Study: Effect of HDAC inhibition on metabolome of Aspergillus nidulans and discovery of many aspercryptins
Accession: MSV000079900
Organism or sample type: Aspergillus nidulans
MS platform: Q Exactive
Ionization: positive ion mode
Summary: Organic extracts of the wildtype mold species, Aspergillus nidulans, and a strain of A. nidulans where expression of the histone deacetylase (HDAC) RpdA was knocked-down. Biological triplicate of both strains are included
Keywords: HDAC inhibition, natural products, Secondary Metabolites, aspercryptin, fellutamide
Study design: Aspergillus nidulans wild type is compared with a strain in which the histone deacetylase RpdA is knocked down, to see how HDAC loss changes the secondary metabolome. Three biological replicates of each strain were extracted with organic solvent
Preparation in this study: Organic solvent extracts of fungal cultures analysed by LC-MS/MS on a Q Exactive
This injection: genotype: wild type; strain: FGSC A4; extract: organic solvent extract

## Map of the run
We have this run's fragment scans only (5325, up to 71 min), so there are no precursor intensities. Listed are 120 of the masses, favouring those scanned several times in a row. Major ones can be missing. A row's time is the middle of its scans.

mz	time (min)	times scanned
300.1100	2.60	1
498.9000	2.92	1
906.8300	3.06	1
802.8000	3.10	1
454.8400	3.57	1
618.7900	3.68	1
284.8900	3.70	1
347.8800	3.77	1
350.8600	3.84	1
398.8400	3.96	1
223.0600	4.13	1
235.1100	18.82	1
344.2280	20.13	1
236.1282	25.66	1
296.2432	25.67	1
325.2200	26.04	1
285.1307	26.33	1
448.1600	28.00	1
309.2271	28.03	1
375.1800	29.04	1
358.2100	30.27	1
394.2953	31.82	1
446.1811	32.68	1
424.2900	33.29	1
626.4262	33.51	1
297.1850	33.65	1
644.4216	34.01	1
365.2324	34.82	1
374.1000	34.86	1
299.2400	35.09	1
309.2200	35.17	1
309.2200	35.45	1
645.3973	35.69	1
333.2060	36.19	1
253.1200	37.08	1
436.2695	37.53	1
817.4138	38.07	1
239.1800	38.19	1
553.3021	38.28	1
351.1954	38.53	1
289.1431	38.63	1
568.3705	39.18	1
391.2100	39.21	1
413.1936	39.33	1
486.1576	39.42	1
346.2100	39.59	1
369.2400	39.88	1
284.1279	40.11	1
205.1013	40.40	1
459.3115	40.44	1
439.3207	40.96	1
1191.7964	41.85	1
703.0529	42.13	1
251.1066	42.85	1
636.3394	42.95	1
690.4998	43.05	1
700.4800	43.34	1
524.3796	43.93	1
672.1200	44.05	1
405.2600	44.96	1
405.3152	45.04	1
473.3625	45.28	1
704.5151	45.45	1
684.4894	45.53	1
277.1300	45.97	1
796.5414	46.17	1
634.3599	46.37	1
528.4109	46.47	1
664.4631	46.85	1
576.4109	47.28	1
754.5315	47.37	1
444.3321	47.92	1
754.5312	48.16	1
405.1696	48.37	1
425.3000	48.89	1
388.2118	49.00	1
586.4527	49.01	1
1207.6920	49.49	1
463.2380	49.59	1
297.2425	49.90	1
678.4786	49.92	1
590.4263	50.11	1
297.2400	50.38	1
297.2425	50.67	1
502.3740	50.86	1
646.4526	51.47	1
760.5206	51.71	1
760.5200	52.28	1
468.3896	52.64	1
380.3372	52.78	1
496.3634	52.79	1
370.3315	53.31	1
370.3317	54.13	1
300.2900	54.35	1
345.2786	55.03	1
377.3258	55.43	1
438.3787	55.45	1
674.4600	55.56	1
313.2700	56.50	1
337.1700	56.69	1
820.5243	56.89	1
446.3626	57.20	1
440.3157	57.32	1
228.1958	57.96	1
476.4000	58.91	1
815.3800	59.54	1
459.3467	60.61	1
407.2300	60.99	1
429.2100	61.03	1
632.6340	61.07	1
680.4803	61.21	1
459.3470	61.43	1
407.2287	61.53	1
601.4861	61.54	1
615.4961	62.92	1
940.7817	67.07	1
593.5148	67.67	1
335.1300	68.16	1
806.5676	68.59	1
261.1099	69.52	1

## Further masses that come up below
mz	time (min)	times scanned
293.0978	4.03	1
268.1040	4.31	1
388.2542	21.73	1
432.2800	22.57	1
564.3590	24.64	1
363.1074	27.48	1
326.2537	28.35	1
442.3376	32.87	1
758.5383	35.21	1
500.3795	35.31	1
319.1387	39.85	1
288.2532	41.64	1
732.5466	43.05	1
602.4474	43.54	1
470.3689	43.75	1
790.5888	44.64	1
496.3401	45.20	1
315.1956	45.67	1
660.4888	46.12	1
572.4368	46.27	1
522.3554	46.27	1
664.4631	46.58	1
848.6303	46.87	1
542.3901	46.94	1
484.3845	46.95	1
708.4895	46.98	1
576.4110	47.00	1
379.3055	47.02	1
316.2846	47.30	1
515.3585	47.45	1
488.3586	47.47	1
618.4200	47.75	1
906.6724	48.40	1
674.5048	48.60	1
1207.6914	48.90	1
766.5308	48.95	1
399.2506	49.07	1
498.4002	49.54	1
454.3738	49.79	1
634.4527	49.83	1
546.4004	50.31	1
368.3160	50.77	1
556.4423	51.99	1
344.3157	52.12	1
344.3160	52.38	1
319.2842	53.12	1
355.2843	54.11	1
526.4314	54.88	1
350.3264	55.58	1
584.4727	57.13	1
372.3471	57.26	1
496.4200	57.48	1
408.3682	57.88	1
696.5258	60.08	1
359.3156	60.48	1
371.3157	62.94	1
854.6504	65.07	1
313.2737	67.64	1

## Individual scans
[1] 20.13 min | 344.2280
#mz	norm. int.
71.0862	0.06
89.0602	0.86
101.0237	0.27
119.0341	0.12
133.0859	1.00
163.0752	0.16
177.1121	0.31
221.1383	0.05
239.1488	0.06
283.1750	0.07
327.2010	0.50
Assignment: heptaethylene glycol, OCCOCCOCCOCCOCCOCCOCCO; C14H30O8, [M+NH4]+. No standard was run. Class: Organooxygen compounds.
Chance of each structure for C14H30O8 [M+NH4]+: 93% heptaethylene glycol, OCCOCCOCCOCCOCCOCCOCCO | 7% none of these
Peak formulas, by exact mass: 71.0862: C5H11+ | 89.0602: C4H9O2+ from *CCOCCO | 101.0237: C4H5O3+ | 119.0341: C4H7O4+ | 133.0859: C6H13O3+ from *CCOCCOCCO | 163.0752: C10H11O2+ | 177.1121: C8H17O4+ from *CCOCCOCCOCCO | 239.1488: C10H23O6+ from *OCCOCCOCCOCCOCCO | 283.1750: C12H27O7+ from *OCCOCCOCCOCCOCCOCCO | 327.2010: C14H31O8+

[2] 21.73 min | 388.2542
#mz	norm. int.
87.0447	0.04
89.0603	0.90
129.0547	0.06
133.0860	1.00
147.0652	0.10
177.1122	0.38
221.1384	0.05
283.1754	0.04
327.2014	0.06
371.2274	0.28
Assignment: [M+NH4]+ of C16H34O9, probably Octaethylene glycol, OCCOCCOCCOCCOCCOCCOCCOCCO. Class: Organooxygen compounds.
Chance of each structure for C16H34O9 [M+NH4]+: 90% Octaethylene glycol, OCCOCCOCCOCCOCCOCCOCCOCCO | 10% none of these
Peak formulas, by exact mass: 87.0447: C4H7O2+ | 89.0603: C4H9O2+ from *CCOCCO | 129.0547: C6H9O3+ | 133.0860: C6H13O3+ from *CCOCCOCCO | 147.0652: C6H11O4+ | 177.1122: C8H17O4+ from *CCOCCOCCOCCO | 283.1754: C12H27O7+ from *OCCOCCOCCOCCOCCOCCO | 327.2014: C14H31O8+ from *OCCOCCOCCOCCOCCOCCOCCO | 371.2274: C16H35O9+

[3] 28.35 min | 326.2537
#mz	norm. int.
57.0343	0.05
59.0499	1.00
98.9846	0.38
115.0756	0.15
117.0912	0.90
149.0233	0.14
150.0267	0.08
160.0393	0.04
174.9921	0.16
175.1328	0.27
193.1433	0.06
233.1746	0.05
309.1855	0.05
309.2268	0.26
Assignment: Tentatively PPG (5), CC(O)COC(C)COC(C)COC(C)COC(C)CO or a related isomer (C15H32O6, [M+NH4]+). Class: Organooxygen compounds.
Chance of each structure for C15H32O6 [M+NH4]+: 37% PPG (5), CC(O)COC(C)COC(C)COC(C)COC(C)CO | 22% OCCCOCCCOCCCOCCCOCCCO | 41% none of these
Peak formulas, by exact mass: 57.0343: C3H5O+ | 59.0499: C3H7O+ | 115.0756: C6H11O2+ | 117.0912: C6H13O2+ | 175.1328: C9H19O3+ | 193.1433: C9H21O4+ | 233.1746: C12H25O4+

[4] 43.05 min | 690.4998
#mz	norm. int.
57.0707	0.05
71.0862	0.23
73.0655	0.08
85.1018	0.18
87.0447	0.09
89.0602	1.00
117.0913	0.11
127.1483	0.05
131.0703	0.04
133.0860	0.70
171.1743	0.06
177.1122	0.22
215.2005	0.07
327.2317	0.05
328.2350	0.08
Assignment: Tentatively CCCCCCCCCOCCOCCOCCOCCOCCOCCOCCOCCOCCOCCOCCOCCO (C33H68O13, [M+NH4]+). Class: Organooxygen compounds.
Chance of each structure for C33H68O13 [M+NH4]+: 53% CCCCCCCCCOCCOCCOCCOCCOCCOCCOCCOCCOCCOCCOCCOCCO | 47% none of these
Peak formulas, by exact mass: 57.0707: C4H9+ | 71.0862: C5H11+ | 73.0655: C4H9O+ | 85.1018: C6H13+ | 87.0447: C4H7O2+ | 89.0602: C4H9O2+ | 117.0913: C6H13O2+ | 127.1483: C9H19+ | 131.0703: C6H11O3+ | 133.0860: C6H13O3+ | 171.1743: C11H23O+ | 177.1122: C8H17O4+ | 215.2005: C13H27O2+ | 327.2317: C22H31O2+

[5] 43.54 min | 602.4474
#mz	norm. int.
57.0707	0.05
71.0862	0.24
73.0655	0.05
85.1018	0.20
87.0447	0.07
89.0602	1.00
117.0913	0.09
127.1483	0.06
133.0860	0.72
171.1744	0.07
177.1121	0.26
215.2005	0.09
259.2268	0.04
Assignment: Tentatively CCCCCCCCCOCCOCCOCCOCCOCCOCCOCCOCCOCCOCCO (C29H60O11, [M+NH4]+).
Chance of each structure for C29H60O11 [M+NH4]+: 60% CCCCCCCCCOCCOCCOCCOCCOCCOCCOCCOCCOCCOCCO | 40% none of these
Peak formulas, by exact mass: 57.0707: C4H9+ | 71.0862: C5H11+ | 73.0655: C4H9O+ | 85.1018: C6H13+ | 87.0447: C4H7O2+ | 89.0602: C4H9O2+ | 117.0913: C6H13O2+ | 127.1483: C9H19+ | 133.0860: C6H13O3+ | 171.1744: C11H23O+ | 177.1121: C8H17O4+ | 215.2005: C13H27O2+ | 259.2268: C15H31O3+

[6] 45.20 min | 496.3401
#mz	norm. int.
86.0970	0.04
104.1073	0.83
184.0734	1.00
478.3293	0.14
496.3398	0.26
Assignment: Lipid: LPC 16:0 (C24H50NO7P, [M+H]+). Branching and the place of the chain on the backbone are not determined.
Peak formulas, by exact mass: 86.0970: C5H12N+ | 104.1073: C5H14NO+ | 184.0734: C5H15NO4P+ | 478.3293: C24H49NO6P+ | 496.3398: C24H51NO7P+ (precursor)

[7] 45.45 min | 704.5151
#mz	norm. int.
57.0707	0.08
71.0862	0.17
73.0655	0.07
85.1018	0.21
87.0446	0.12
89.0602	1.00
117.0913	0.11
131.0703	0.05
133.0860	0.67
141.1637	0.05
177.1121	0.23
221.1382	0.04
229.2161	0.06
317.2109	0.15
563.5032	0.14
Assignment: Tentatively CCCCCCCCCCOCCOCCOCCOCCOCCOCCOCCOCCOCCOCCOCCOCCO or a related isomer (C34H70O13, [M+NH4]+).
Peak formulas, by exact mass: 57.0707: C4H9+ | 71.0862: C5H11+ | 73.0655: C4H9O+ | 85.1018: C6H13+ | 87.0446: C4H7O2+ | 89.0602: C4H9O2+ | 117.0913: C6H13O2+ | 131.0703: C6H11O3+ | 133.0860: C6H13O3+ | 141.1637: C10H21+ | 177.1121: C8H17O4+ | 221.1382: C10H21O5+ | 229.2161: C14H29O2+ | 317.2109: C20H29O3+

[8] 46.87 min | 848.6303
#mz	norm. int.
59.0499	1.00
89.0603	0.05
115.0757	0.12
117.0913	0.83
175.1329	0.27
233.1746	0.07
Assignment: [M+NH4]+ of C42H86O15, probably CC(O)COC(C)COC(C)COC(C)COC(C)COC(C)COC(C)COC(C)COC(C)COC(C)COC(C)COC(C)COC(C)COC(C)CO. Class: Organooxygen compounds.
Chance of each structure for C42H86O15 [M+NH4]+: 79% CC(O)COC(C)COC(C)COC(C)COC(C)COC(C)COC(C)COC(C)COC(C)COC(C)COC(C)COC(C)COC(C)COC(C)CO | 21% none of these
Peak formulas, by exact mass: 59.0499: C3H7O+ | 89.0603: C4H9O2+ from *COC(C)CO | 115.0757: C6H11O2+ | 117.0913: C6H13O2+ | 175.1329: C9H19O3+ | 233.1746: C12H25O4+

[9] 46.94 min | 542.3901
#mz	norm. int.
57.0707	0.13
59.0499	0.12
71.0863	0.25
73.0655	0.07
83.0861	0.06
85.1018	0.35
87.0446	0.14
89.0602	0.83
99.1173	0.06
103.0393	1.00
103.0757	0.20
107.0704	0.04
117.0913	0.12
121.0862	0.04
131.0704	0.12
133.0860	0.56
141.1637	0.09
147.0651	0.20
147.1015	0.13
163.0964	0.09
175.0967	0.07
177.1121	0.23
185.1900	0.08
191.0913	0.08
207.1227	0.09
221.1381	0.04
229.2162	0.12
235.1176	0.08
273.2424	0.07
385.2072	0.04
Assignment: Tentatively CCCCCCCCCCOCCOCCOCCOCCOCCOCCOCCOCC(=O)O or a related isomer (C26H52O10, [M+NH4]+). Class: Carboxylic acids and derivatives.
Peak formulas, by exact mass: 57.0707: C4H9+ | 59.0499: C3H7O+ | 71.0863: C5H11+ | 73.0655: C4H9O+ | 83.0861: C6H11+ | 85.1018: C6H13+ | 87.0446: C4H7O2+ | 89.0602: C4H9O2+ | 99.1173: C7H15+ | 103.0393: C4H7O3+ | 103.0757: C5H11O2+ | 107.0704: C4H11O3+ | 117.0913: C6H13O2+ | 121.0862: C5H13O3+ | 131.0704: C6H11O3+ | 133.0860: C6H13O3+ | 141.1637: C10H21+ | 147.0651: C6H11O4+ | 147.1015: C7H15O3+ | 163.0964: C7H15O4+ | 175.0967: C8H15O4+ | 177.1121: C8H17O4+ | 185.1900: C12H25O+ | 191.0913: C8H15O5+ | 207.1227: C9H19O5+ | 221.1381: C10H21O5+ | 229.2162: C14H29O2+ | 235.1176: C10H19O6+ | 273.2424: C16H33O3+ | 385.2072: C16H33O10+

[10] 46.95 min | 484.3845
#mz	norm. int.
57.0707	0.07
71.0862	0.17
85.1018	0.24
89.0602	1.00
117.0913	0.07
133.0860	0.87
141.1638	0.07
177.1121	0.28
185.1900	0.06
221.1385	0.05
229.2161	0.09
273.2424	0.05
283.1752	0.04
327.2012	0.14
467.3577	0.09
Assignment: Tentatively CCCCCCCCCCOCCOCCOCCOCCOCCOCCOCCO or a related isomer (C24H50O8, [M+NH4]+). Class: Organooxygen compounds.
Peak formulas, by exact mass: 57.0707: C4H9+ | 71.0862: C5H11+ | 85.1018: C6H13+ | 89.0602: C4H9O2+ | 117.0913: C6H13O2+ | 133.0860: C6H13O3+ | 141.1638: C10H21+ | 177.1121: C8H17O4+ | 185.1900: C12H25O+ | 221.1385: C10H21O5+ | 229.2161: C14H29O2+ | 283.1752: C12H27O7+ | 327.2012: C14H31O8+ | 467.3577: C24H51O8+

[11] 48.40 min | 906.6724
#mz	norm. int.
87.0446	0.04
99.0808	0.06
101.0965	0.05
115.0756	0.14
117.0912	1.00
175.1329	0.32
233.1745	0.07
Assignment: [M+NH4]+ of C45H92O16, probably CC(O)COC(C)COC(C)COC(C)COC(C)COC(C)COC(C)COC(C)COC(C)COC(C)COC(C)COC(C)COC(C)COC(C)COC(C)CO. Class: Organooxygen compounds.
Chance of each structure for C45H92O16 [M+NH4]+: 77% CC(O)COC(C)COC(C)COC(C)COC(C)COC(C)COC(C)COC(C)COC(C)COC(C)COC(C)COC(C)COC(C)COC(C)COC(C)CO | 23% none of these
Peak formulas, by exact mass: 87.0446: C4H7O2+ | 99.0808: C6H11O+ | 101.0965: C6H13O+ | 115.0756: C6H11O2+ | 117.0912: C6H13O2+ | 175.1329: C9H19O3+ | 233.1745: C12H25O4+

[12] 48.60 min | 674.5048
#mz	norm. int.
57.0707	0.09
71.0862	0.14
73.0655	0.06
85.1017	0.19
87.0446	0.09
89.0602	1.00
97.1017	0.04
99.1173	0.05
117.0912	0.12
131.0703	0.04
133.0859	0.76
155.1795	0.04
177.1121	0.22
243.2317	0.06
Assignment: Tentatively CCCCCCCCCCCOCCOCCOCCOCCOCCOCCOCCOCCOCCOCCOCCO or a related isomer (C33H68O12, [M+NH4]+). Class: Organooxygen compounds.
Peak formulas, by exact mass: 57.0707: C4H9+ | 71.0862: C5H11+ | 73.0655: C4H9O+ | 85.1017: C6H13+ | 87.0446: C4H7O2+ | 89.0602: C4H9O2+ | 97.1017: C7H13+ | 99.1173: C7H15+ | 117.0912: C6H13O2+ | 131.0703: C6H11O3+ | 133.0859: C6H13O3+ | 155.1795: C11H23+ | 177.1121: C8H17O4+ | 243.2317: C15H31O2+

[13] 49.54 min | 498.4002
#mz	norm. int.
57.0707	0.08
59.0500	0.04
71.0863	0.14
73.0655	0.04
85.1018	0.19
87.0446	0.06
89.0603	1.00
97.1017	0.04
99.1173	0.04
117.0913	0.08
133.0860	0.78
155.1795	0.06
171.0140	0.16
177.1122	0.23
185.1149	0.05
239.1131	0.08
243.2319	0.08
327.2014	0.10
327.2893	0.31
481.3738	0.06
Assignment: Tentatively CCCCCCCCCCCOCCOCCOCCOCCOCCOCCOCCO or a related isomer (C25H52O8, [M+NH4]+). Class: Organooxygen compounds.
Peak formulas, by exact mass: 57.0707: C4H9+ | 59.0500: C3H7O+ | 71.0863: C5H11+ | 73.0655: C4H9O+ | 85.1018: C6H13+ | 87.0446: C4H7O2+ | 89.0603: C4H9O2+ | 97.1017: C7H13+ | 99.1173: C7H15+ | 117.0913: C6H13O2+ | 133.0860: C6H13O3+ | 155.1795: C11H23+ | 177.1122: C8H17O4+ | 239.1131: C9H19O7+ | 243.2319: C15H31O2+ | 327.2014: C14H31O8+ | 481.3738: C25H53O8+

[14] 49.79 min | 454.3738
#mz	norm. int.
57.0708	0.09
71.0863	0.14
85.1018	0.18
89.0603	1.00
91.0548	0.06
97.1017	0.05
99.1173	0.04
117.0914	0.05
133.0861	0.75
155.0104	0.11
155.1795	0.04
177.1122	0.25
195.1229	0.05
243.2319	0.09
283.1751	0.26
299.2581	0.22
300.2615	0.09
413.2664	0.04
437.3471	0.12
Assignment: Tentatively CCCCCCCCCCCOCCOCCOCCOCCOCCOCCO or a related isomer (C23H48O7, [M+NH4]+). Class: Organooxygen compounds.
Peak formulas, by exact mass: 57.0708: C4H9+ | 71.0863: C5H11+ | 85.1018: C6H13+ | 89.0603: C4H9O2+ | 91.0548: C7H7+ | 97.1017: C7H13+ | 99.1173: C7H15+ | 117.0914: C6H13O2+ | 133.0861: C6H13O3+ | 155.1795: C11H23+ | 177.1122: C8H17O4+ | 195.1229: C8H19O5+ | 243.2319: C15H31O2+ | 283.1751: C12H27O7+ | 437.3471: C23H49O7+

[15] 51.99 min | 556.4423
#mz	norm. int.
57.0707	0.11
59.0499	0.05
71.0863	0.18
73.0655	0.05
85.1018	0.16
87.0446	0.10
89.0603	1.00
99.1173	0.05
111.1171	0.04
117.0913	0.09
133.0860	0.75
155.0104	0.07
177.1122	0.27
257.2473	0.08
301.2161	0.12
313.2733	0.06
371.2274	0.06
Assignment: Tentatively Octaethylene glycol monododecyl ether, CCCCCCCCCCCCOCCOCCOCCOCCOCCOCCOCCOCCO or a related isomer (C28H58O9, [M+NH4]+).
Peak formulas, by exact mass: 57.0707: C4H9+ | 59.0499: C3H7O+ | 71.0863: C5H11+ | 73.0655: C4H9O+ | 85.1018: C6H13+ | 87.0446: C4H7O2+ | 89.0603: C4H9O2+ | 99.1173: C7H15+ | 111.1171: C8H15+ | 117.0913: C6H13O2+ | 133.0860: C6H13O3+ | 177.1122: C8H17O4+ | 257.2473: C16H33O2+ | 301.2161: C20H29O2+ | 371.2274: C16H35O9+

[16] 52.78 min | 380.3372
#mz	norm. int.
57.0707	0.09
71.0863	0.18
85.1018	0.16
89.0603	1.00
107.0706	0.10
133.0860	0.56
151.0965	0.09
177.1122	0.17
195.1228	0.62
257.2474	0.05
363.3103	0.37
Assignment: [M+NH4]+ of C20H42O5; probably 3,6,9,12-Tetraoxatetracosan-1-ol, CCCCCCCCCCCCOCCOCCOCCOCCO or a near isomer. Class: Organooxygen compounds.
Peak formulas, by exact mass: 57.0707: C4H9+ | 71.0863: C5H11+ | 85.1018: C6H13+ | 107.0706: C4H11O3+ | 151.0965: C6H15O4+ | 195.1228: C8H19O5+ | 363.3103: C20H43O5+

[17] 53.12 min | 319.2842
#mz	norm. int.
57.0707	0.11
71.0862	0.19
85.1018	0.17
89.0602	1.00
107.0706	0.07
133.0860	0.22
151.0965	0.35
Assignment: [M+H]+, C18H38O4, C(C)CCCCCCCCCCOCCOCCOCCO, Triethylene Glycol Monododecyl Ether [level 2] Chain isomers are possible.
Peak formulas, by exact mass: 57.0707: C4H9+ | 71.0862: C5H11+ | 85.1018: C6H13+ | 107.0706: C4H11O3+ | 151.0965: C6H15O4+

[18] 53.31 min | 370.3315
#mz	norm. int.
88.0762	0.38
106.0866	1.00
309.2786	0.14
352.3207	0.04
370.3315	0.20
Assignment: Level 3: C22H43NO3 | [M+H]+ | FA 18:1 amide of diethanolamine or isomer.
Peak formulas, by exact mass: 88.0762: C4H10NO+ | 106.0866: C4H12NO2+ | 309.2786: C20H37O2+ | 352.3207: C22H42NO2+ | 370.3315: C22H44NO3+ (precursor)

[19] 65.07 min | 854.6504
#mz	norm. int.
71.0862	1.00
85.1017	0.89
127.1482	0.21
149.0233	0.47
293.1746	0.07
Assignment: Tentatively Diisononyl phthalate, CC(C)CCCCCCOC(=O)c1ccccc1C(=O)OCCCCCCC(C)C or a related isomer (C26H42O4, [2M+NH4]+). Class: Benzene and substituted derivatives. This ion alone may not settle the call.
Peak formulas, by exact mass: 71.0862: C5H11+ | 85.1017: C6H13+ | 127.1482: C9H19+ | 149.0233: C8H5O3+ | 293.1746: C17H25O4+

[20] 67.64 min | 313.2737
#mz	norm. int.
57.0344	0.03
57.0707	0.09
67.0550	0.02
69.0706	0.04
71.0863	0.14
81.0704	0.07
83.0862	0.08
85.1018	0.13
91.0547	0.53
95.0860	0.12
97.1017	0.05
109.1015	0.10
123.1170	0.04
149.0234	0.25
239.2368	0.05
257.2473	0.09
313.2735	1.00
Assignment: A weak lead: MG 16:0, C19H38O4, [M+H-H2O]+.
Peak formulas, by exact mass: 57.0344: C3H5O+ | 57.0707: C4H9+ | 67.0550: C5H7+ | 69.0706: C5H9+ | 71.0863: C5H11+ | 81.0704: C6H9+ | 83.0862: C6H11+ | 85.1018: C6H13+ | 91.0547: C7H7+ | 95.0860: C7H11+ | 97.1017: C7H13+ | 109.1015: C8H13+ | 123.1170: C9H15+ | 239.2368: C16H31O+ | 257.2473: C16H33O2+ | 313.2735: C19H37O3+ (precursor)

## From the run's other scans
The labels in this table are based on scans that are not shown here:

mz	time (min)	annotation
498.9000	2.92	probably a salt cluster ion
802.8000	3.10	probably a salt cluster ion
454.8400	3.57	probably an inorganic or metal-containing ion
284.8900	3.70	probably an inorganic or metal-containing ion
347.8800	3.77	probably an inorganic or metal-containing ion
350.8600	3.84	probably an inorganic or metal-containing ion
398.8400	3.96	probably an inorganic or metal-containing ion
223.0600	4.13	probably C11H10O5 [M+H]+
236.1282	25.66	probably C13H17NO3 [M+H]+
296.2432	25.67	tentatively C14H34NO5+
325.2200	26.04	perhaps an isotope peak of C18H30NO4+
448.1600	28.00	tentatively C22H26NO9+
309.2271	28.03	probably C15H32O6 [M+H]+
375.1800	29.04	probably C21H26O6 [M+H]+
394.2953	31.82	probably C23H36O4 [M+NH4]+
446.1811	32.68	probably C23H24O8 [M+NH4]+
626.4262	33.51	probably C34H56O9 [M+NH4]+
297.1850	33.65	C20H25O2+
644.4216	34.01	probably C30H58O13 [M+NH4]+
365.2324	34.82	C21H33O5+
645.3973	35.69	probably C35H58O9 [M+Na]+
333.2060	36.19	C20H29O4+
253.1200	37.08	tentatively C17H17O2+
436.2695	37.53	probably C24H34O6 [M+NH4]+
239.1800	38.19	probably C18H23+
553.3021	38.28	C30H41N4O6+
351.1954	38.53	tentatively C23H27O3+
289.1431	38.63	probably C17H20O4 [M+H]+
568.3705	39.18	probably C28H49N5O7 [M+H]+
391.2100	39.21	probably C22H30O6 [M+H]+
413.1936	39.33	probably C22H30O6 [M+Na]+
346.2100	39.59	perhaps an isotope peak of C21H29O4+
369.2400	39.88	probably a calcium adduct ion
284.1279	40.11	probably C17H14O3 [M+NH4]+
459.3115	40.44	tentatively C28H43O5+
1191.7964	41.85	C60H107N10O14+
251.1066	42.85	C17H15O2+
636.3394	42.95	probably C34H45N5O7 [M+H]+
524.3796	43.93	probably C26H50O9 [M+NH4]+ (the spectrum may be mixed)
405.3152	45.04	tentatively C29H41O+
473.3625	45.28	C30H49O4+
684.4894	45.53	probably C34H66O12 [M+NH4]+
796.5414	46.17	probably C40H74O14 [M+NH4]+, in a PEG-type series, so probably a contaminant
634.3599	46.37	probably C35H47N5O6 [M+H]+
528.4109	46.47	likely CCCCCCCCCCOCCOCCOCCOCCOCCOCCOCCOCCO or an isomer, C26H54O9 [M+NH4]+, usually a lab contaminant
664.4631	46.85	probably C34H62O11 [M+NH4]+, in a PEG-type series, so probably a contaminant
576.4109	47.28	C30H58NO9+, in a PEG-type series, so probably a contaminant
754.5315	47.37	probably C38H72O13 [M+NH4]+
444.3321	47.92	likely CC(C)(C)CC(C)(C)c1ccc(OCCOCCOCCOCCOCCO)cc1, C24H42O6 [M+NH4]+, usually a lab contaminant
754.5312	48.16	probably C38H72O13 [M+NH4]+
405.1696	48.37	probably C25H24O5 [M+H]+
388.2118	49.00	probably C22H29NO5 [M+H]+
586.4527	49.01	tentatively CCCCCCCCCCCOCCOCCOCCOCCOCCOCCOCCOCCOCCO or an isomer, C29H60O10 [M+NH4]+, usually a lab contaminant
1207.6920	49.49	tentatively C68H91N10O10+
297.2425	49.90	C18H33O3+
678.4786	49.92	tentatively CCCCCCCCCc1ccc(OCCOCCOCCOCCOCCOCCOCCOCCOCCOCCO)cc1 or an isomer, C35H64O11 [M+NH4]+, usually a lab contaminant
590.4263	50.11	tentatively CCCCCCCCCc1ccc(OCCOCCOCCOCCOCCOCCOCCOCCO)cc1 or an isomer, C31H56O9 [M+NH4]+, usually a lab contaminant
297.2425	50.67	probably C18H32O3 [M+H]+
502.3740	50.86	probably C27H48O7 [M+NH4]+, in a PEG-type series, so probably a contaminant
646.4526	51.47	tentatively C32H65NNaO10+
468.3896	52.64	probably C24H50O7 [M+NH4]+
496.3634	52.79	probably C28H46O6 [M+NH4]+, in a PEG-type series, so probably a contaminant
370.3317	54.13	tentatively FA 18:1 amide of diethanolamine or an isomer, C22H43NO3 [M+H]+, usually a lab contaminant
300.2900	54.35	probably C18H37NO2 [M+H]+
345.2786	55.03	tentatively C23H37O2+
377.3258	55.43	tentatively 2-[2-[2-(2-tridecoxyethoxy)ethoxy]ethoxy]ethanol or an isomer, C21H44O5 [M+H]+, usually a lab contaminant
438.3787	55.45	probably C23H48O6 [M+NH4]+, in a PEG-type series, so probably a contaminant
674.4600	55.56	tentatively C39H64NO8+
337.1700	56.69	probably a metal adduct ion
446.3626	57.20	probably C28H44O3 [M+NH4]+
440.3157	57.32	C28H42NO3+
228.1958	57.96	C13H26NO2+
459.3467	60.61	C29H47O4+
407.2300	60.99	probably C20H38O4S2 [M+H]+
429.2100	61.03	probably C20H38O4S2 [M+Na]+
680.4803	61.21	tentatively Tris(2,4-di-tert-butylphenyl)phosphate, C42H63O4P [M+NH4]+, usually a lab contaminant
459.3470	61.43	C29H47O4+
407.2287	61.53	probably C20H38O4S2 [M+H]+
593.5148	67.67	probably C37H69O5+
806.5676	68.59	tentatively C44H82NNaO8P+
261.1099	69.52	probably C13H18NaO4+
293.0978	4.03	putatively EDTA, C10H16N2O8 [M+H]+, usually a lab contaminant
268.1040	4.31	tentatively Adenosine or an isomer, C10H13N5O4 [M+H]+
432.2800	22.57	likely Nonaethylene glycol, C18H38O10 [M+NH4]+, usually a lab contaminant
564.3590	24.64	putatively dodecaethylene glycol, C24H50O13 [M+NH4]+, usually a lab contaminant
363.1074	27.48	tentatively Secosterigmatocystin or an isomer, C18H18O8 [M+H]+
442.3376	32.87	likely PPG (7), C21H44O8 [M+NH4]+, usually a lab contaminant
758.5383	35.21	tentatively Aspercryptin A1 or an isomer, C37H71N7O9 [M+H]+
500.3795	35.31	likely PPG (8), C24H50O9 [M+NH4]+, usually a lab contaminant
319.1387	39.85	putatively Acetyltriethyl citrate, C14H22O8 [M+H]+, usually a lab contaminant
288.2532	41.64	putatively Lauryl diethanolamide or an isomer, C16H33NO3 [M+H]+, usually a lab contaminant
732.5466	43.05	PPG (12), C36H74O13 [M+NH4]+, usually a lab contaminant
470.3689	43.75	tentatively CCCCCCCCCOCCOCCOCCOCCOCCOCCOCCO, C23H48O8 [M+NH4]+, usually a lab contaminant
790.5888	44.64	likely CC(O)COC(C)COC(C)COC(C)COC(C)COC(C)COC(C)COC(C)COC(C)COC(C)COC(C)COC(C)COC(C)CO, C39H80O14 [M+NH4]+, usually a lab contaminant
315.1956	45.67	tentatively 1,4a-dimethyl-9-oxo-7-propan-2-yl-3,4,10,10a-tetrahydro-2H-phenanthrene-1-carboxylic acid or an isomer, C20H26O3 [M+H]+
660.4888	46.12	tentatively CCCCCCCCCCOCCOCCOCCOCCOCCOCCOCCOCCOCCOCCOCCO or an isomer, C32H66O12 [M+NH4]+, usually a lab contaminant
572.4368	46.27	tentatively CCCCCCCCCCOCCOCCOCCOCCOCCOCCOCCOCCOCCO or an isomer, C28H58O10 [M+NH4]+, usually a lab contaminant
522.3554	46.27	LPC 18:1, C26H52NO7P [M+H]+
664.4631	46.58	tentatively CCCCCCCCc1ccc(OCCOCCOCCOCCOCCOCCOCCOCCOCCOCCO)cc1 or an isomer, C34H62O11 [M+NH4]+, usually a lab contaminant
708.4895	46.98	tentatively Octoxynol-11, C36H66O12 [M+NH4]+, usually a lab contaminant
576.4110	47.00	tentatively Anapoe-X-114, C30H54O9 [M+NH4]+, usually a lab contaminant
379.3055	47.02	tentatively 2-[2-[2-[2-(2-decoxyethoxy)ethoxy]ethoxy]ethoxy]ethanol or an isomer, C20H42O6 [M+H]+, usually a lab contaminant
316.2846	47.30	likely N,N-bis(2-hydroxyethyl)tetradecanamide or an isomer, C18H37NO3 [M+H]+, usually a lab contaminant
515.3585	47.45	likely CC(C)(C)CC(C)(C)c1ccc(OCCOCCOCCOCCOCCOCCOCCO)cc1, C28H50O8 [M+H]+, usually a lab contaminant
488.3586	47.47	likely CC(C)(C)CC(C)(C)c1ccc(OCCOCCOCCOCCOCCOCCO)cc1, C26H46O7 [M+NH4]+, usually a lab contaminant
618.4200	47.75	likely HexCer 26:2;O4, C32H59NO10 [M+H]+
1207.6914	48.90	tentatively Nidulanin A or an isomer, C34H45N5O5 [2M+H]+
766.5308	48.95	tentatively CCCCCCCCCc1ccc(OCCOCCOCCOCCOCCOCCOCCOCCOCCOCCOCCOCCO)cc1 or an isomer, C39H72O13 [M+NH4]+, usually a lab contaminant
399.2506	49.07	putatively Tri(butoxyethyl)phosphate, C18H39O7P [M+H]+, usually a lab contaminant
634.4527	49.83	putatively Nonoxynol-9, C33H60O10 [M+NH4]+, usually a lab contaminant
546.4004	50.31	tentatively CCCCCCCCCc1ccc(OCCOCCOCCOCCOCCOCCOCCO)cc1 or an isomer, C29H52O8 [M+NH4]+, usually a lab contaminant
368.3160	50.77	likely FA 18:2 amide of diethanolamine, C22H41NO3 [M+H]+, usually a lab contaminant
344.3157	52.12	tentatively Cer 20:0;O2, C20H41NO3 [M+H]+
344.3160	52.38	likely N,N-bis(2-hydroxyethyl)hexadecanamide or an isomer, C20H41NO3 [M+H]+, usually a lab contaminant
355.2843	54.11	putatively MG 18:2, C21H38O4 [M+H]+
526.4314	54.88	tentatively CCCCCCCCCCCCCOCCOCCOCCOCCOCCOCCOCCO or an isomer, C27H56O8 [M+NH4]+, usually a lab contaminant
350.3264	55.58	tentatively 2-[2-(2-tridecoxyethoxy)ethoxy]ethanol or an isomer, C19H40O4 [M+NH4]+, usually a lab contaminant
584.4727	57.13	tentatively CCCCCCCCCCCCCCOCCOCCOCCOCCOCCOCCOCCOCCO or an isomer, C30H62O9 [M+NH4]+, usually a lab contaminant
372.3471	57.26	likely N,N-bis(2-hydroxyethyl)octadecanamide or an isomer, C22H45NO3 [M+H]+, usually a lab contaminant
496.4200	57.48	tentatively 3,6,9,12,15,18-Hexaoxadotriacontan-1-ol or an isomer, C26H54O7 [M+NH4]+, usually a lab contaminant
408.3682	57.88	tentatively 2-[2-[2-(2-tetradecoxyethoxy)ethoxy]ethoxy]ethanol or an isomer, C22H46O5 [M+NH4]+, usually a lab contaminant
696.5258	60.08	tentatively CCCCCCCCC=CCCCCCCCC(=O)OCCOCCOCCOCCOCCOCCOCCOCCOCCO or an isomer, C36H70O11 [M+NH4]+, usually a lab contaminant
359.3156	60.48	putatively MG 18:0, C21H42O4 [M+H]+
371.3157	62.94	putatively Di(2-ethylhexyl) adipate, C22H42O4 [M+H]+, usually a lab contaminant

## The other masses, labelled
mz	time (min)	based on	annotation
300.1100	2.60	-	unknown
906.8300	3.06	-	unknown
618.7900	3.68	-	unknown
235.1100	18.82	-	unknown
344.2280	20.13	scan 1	heptaethylene glycol, C14H30O8 [M+NH4]+, usually a lab contaminant
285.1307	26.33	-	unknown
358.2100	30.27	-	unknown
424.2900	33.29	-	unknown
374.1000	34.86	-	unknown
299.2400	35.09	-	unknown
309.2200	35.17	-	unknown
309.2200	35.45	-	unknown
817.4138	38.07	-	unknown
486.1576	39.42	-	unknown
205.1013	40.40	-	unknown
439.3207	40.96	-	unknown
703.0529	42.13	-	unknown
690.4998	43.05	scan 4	tentatively CCCCCCCCCOCCOCCOCCOCCOCCOCCOCCOCCOCCOCCOCCOCCO, C33H68O13 [M+NH4]+, usually a lab contaminant
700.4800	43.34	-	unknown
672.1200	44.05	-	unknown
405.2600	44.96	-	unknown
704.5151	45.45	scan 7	tentatively CCCCCCCCCCOCCOCCOCCOCCOCCOCCOCCOCCOCCOCCOCCOCCO or an isomer, C34H70O13 [M+NH4]+, usually a lab contaminant
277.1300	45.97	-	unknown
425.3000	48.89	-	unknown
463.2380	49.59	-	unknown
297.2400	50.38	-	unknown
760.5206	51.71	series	likely a PEG-type polymer or detergent, one of a series 44.026 Da apart in neutral mass
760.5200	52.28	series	likely a PEG-type polymer or detergent, one of a series 44.026 Da apart in neutral mass
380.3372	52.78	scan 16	likely 3,6,9,12-Tetraoxatetracosan-1-ol or an isomer, C20H42O5 [M+NH4]+, usually a lab contaminant
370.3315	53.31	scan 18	tentatively FA 18:1 amide of diethanolamine or an isomer, C22H43NO3 [M+H]+, usually a lab contaminant
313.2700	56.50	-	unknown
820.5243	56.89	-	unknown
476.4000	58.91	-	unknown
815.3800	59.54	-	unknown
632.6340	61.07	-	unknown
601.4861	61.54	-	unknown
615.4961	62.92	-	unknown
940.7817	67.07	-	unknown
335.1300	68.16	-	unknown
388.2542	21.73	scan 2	likely Octaethylene glycol, C16H34O9 [M+NH4]+, usually a lab contaminant
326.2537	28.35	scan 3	tentatively PPG (5) or an isomer, C15H32O6 [M+NH4]+, usually a lab contaminant
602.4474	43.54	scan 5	tentatively CCCCCCCCCOCCOCCOCCOCCOCCOCCOCCOCCOCCOCCO, C29H60O11 [M+NH4]+, usually a lab contaminant
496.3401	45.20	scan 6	LPC 16:0, C24H50NO7P [M+H]+
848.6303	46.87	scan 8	likely CC(O)COC(C)COC(C)COC(C)COC(C)COC(C)COC(C)COC(C)COC(C)COC(C)COC(C)COC(C)COC(C)COC(C)CO, C42H86O15 [M+NH4]+, usually a lab contaminant
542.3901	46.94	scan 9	tentatively CCCCCCCCCCOCCOCCOCCOCCOCCOCCOCCOCC(=O)O or an isomer, C26H52O10 [M+NH4]+, usually a lab contaminant
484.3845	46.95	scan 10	tentatively CCCCCCCCCCOCCOCCOCCOCCOCCOCCOCCO or an isomer, C24H50O8 [M+NH4]+, usually a lab contaminant
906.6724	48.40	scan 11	likely CC(O)COC(C)COC(C)COC(C)COC(C)COC(C)COC(C)COC(C)COC(C)COC(C)COC(C)COC(C)COC(C)COC(C)COC(C)CO, C45H92O16 [M+NH4]+, usually a lab contaminant
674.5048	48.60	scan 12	tentatively CCCCCCCCCCCOCCOCCOCCOCCOCCOCCOCCOCCOCCOCCOCCO or an isomer, C33H68O12 [M+NH4]+, usually a lab contaminant
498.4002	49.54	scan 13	tentatively CCCCCCCCCCCOCCOCCOCCOCCOCCOCCOCCO or an isomer, C25H52O8 [M+NH4]+, usually a lab contaminant
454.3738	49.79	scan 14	tentatively CCCCCCCCCCCOCCOCCOCCOCCOCCOCCO or an isomer, C23H48O7 [M+NH4]+, usually a lab contaminant
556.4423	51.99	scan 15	tentatively Octaethylene glycol monododecyl ether or an isomer, C28H58O9 [M+NH4]+, usually a lab contaminant
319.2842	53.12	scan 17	putatively Triethylene Glycol Monododecyl Ether or an isomer, C18H38O4 [M+H]+, usually a lab contaminant
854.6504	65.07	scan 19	tentatively Diisononyl phthalate or an isomer, C26H42O4 [2M+NH4]+, usually a lab contaminant
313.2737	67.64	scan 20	tentatively MG 16:0, C19H38O4 [M+H-H2O]+

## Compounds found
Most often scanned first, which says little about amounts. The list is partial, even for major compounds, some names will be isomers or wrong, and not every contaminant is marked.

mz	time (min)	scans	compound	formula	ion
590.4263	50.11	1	tentatively CCCCCCCCCc1ccc(OCCOCCOCCOCCOCCOCCOCCOCCO)cc1 or an isomer, usually a lab contaminant	C31H56O9	[M+NH4]+
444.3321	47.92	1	likely CC(C)(C)CC(C)(C)c1ccc(OCCOCCOCCOCCOCCO)cc1, usually a lab contaminant	C24H42O6	[M+NH4]+
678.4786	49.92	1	tentatively CCCCCCCCCc1ccc(OCCOCCOCCOCCOCCOCCOCCOCCOCCOCCO)cc1 or an isomer, usually a lab contaminant	C35H64O11	[M+NH4]+
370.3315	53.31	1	tentatively FA 18:1 amide of diethanolamine or an isomer, usually a lab contaminant	C22H43NO3	[M+H]+
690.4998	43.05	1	tentatively CCCCCCCCCOCCOCCOCCOCCOCCOCCOCCOCCOCCOCCOCCOCCO, usually a lab contaminant	C33H68O13	[M+NH4]+
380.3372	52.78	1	likely 3,6,9,12-Tetraoxatetracosan-1-ol or an isomer, usually a lab contaminant	C20H42O5	[M+NH4]+
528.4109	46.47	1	likely CCCCCCCCCCOCCOCCOCCOCCOCCOCCOCCOCCO or an isomer, usually a lab contaminant	C26H54O9	[M+NH4]+
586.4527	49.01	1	tentatively CCCCCCCCCCCOCCOCCOCCOCCOCCOCCOCCOCCOCCO or an isomer, usually a lab contaminant	C29H60O10	[M+NH4]+
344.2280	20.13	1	heptaethylene glycol, usually a lab contaminant	C14H30O8	[M+NH4]+
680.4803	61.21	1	tentatively Tris(2,4-di-tert-butylphenyl)phosphate, usually a lab contaminant	C42H63O4P	[M+NH4]+
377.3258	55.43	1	tentatively 2-[2-[2-(2-tridecoxyethoxy)ethoxy]ethoxy]ethanol or an isomer, usually a lab contaminant	C21H44O5	[M+H]+
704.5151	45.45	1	tentatively CCCCCCCCCCOCCOCCOCCOCCOCCOCCOCCOCCOCCOCCOCCOCCO or an isomer, usually a lab contaminant	C34H70O13	[M+NH4]+
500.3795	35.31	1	likely PPG (8), usually a lab contaminant	C24H50O9	[M+NH4]+
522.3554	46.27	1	LPC 18:1	C26H52NO7P	[M+H]+
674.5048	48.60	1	tentatively CCCCCCCCCCCOCCOCCOCCOCCOCCOCCOCCOCCOCCOCCOCCO or an isomer, usually a lab contaminant	C33H68O12	[M+NH4]+
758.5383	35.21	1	tentatively Aspercryptin A1 or an isomer	C37H71N7O9	[M+H]+
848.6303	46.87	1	likely CC(O)COC(C)COC(C)COC(C)COC(C)COC(C)COC(C)COC(C)COC(C)COC(C)COC(C)COC(C)COC(C)COC(C)CO, usually a lab contaminant	C42H86O15	[M+NH4]+
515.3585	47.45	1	likely CC(C)(C)CC(C)(C)c1ccc(OCCOCCOCCOCCOCCOCCOCCO)cc1, usually a lab contaminant	C28H50O8	[M+H]+
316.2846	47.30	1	likely N,N-bis(2-hydroxyethyl)tetradecanamide or an isomer, usually a lab contaminant	C18H37NO3	[M+H]+
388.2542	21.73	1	likely Octaethylene glycol, usually a lab contaminant	C16H34O9	[M+NH4]+
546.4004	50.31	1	tentatively CCCCCCCCCc1ccc(OCCOCCOCCOCCOCCOCCOCCO)cc1 or an isomer, usually a lab contaminant	C29H52O8	[M+NH4]+
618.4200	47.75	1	likely HexCer 26:2;O4	C32H59NO10	[M+H]+
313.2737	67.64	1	tentatively MG 16:0	C19H38O4	[M+H-H2O]+
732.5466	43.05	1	PPG (12), usually a lab contaminant	C36H74O13	[M+NH4]+
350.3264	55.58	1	tentatively 2-[2-(2-tridecoxyethoxy)ethoxy]ethanol or an isomer, usually a lab contaminant	C19H40O4	[M+NH4]+
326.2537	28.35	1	tentatively PPG (5) or an isomer, usually a lab contaminant	C15H32O6	[M+NH4]+
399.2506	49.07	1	putatively Tri(butoxyethyl)phosphate, usually a lab contaminant	C18H39O7P	[M+H]+
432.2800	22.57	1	likely Nonaethylene glycol, usually a lab contaminant	C18H38O10	[M+NH4]+
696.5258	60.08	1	tentatively CCCCCCCCC=CCCCCCCCC(=O)OCCOCCOCCOCCOCCOCCOCCOCCOCCO or an isomer, usually a lab contaminant	C36H70O11	[M+NH4]+
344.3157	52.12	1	tentatively Cer 20:0;O2	C20H41NO3	[M+H]+
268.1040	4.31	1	tentatively Adenosine or an isomer	C10H13N5O4	[M+H]+
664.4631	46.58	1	tentatively CCCCCCCCc1ccc(OCCOCCOCCOCCOCCOCCOCCOCCOCCOCCO)cc1 or an isomer, usually a lab contaminant	C34H62O11	[M+NH4]+
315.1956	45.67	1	tentatively 1,4a-dimethyl-9-oxo-7-propan-2-yl-3,4,10,10a-tetrahydro-2H-phenanthrene-1-carboxylic acid or an isomer	C20H26O3	[M+H]+
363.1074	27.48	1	tentatively Secosterigmatocystin or an isomer	C18H18O8	[M+H]+
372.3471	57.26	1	likely N,N-bis(2-hydroxyethyl)octadecanamide or an isomer, usually a lab contaminant	C22H45NO3	[M+H]+
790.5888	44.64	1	likely CC(O)COC(C)COC(C)COC(C)COC(C)COC(C)COC(C)COC(C)COC(C)COC(C)COC(C)COC(C)COC(C)CO, usually a lab contaminant	C39H80O14	[M+NH4]+
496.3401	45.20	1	LPC 16:0	C24H50NO7P	[M+H]+
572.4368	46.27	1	tentatively CCCCCCCCCCOCCOCCOCCOCCOCCOCCOCCOCCOCCO or an isomer, usually a lab contaminant	C28H58O10	[M+NH4]+
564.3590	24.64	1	putatively dodecaethylene glycol, usually a lab contaminant	C24H50O13	[M+NH4]+
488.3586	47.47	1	likely CC(C)(C)CC(C)(C)c1ccc(OCCOCCOCCOCCOCCOCCO)cc1, usually a lab contaminant	C26H46O7	[M+NH4]+
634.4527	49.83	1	putatively Nonoxynol-9, usually a lab contaminant	C33H60O10	[M+NH4]+
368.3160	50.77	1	likely FA 18:2 amide of diethanolamine, usually a lab contaminant	C22H41NO3	[M+H]+
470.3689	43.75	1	tentatively CCCCCCCCCOCCOCCOCCOCCOCCOCCOCCO, usually a lab contaminant	C23H48O8	[M+NH4]+
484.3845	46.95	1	tentatively CCCCCCCCCCOCCOCCOCCOCCOCCOCCOCCO or an isomer, usually a lab contaminant	C24H50O8	[M+NH4]+
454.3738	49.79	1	tentatively CCCCCCCCCCCOCCOCCOCCOCCOCCOCCO or an isomer, usually a lab contaminant	C23H48O7	[M+NH4]+
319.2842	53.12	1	putatively Triethylene Glycol Monododecyl Ether or an isomer, usually a lab contaminant	C18H38O4	[M+H]+
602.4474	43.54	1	tentatively CCCCCCCCCOCCOCCOCCOCCOCCOCCOCCOCCOCCOCCO, usually a lab contaminant	C29H60O11	[M+NH4]+
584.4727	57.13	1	tentatively CCCCCCCCCCCCCCOCCOCCOCCOCCOCCOCCOCCOCCO or an isomer, usually a lab contaminant	C30H62O9	[M+NH4]+
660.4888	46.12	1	tentatively CCCCCCCCCCOCCOCCOCCOCCOCCOCCOCCOCCOCCOCCOCCO or an isomer, usually a lab contaminant	C32H66O12	[M+NH4]+
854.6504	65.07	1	tentatively Diisononyl phthalate or an isomer, usually a lab contaminant	C26H42O4	[2M+NH4]+
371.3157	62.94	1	putatively Di(2-ethylhexyl) adipate, usually a lab contaminant	C22H42O4	[M+H]+
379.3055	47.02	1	tentatively 2-[2-[2-[2-(2-decoxyethoxy)ethoxy]ethoxy]ethoxy]ethanol or an isomer, usually a lab contaminant	C20H42O6	[M+H]+
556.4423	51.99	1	tentatively Octaethylene glycol monododecyl ether or an isomer, usually a lab contaminant	C28H58O9	[M+NH4]+
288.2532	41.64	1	putatively Lauryl diethanolamide or an isomer, usually a lab contaminant	C16H33NO3	[M+H]+
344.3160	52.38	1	likely N,N-bis(2-hydroxyethyl)hexadecanamide or an isomer, usually a lab contaminant	C20H41NO3	[M+H]+
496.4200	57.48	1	tentatively 3,6,9,12,15,18-Hexaoxadotriacontan-1-ol or an isomer, usually a lab contaminant	C26H54O7	[M+NH4]+
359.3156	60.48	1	putatively MG 18:0	C21H42O4	[M+H]+
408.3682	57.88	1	tentatively 2-[2-[2-(2-tetradecoxyethoxy)ethoxy]ethoxy]ethanol or an isomer, usually a lab contaminant	C22H46O5	[M+NH4]+
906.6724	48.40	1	likely CC(O)COC(C)COC(C)COC(C)COC(C)COC(C)COC(C)COC(C)COC(C)COC(C)COC(C)COC(C)COC(C)COC(C)COC(C)CO, usually a lab contaminant	C45H92O16	[M+NH4]+
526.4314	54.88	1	tentatively CCCCCCCCCCCCCOCCOCCOCCOCCOCCOCCOCCO or an isomer, usually a lab contaminant	C27H56O8	[M+NH4]+
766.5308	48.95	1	tentatively CCCCCCCCCc1ccc(OCCOCCOCCOCCOCCOCCOCCOCCOCCOCCOCCOCCO)cc1 or an isomer, usually a lab contaminant	C39H72O13	[M+NH4]+
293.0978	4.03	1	putatively EDTA, usually a lab contaminant	C10H16N2O8	[M+H]+
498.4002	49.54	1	tentatively CCCCCCCCCCCOCCOCCOCCOCCOCCOCCOCCO or an isomer, usually a lab contaminant	C25H52O8	[M+NH4]+
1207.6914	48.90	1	tentatively Nidulanin A or an isomer	C34H45N5O5	[2M+H]+
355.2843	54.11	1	putatively MG 18:2	C21H38O4	[M+H]+
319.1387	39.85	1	putatively Acetyltriethyl citrate, usually a lab contaminant	C14H22O8	[M+H]+
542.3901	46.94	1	tentatively CCCCCCCCCCOCCOCCOCCOCCOCCOCCOCCOCC(=O)O or an isomer, usually a lab contaminant	C26H52O10	[M+NH4]+
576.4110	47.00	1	tentatively Anapoe-X-114, usually a lab contaminant	C30H54O9	[M+NH4]+
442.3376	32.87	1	likely PPG (7), usually a lab contaminant	C21H44O8	[M+NH4]+
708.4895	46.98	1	tentatively Octoxynol-11, usually a lab contaminant	C36H66O12	[M+NH4]+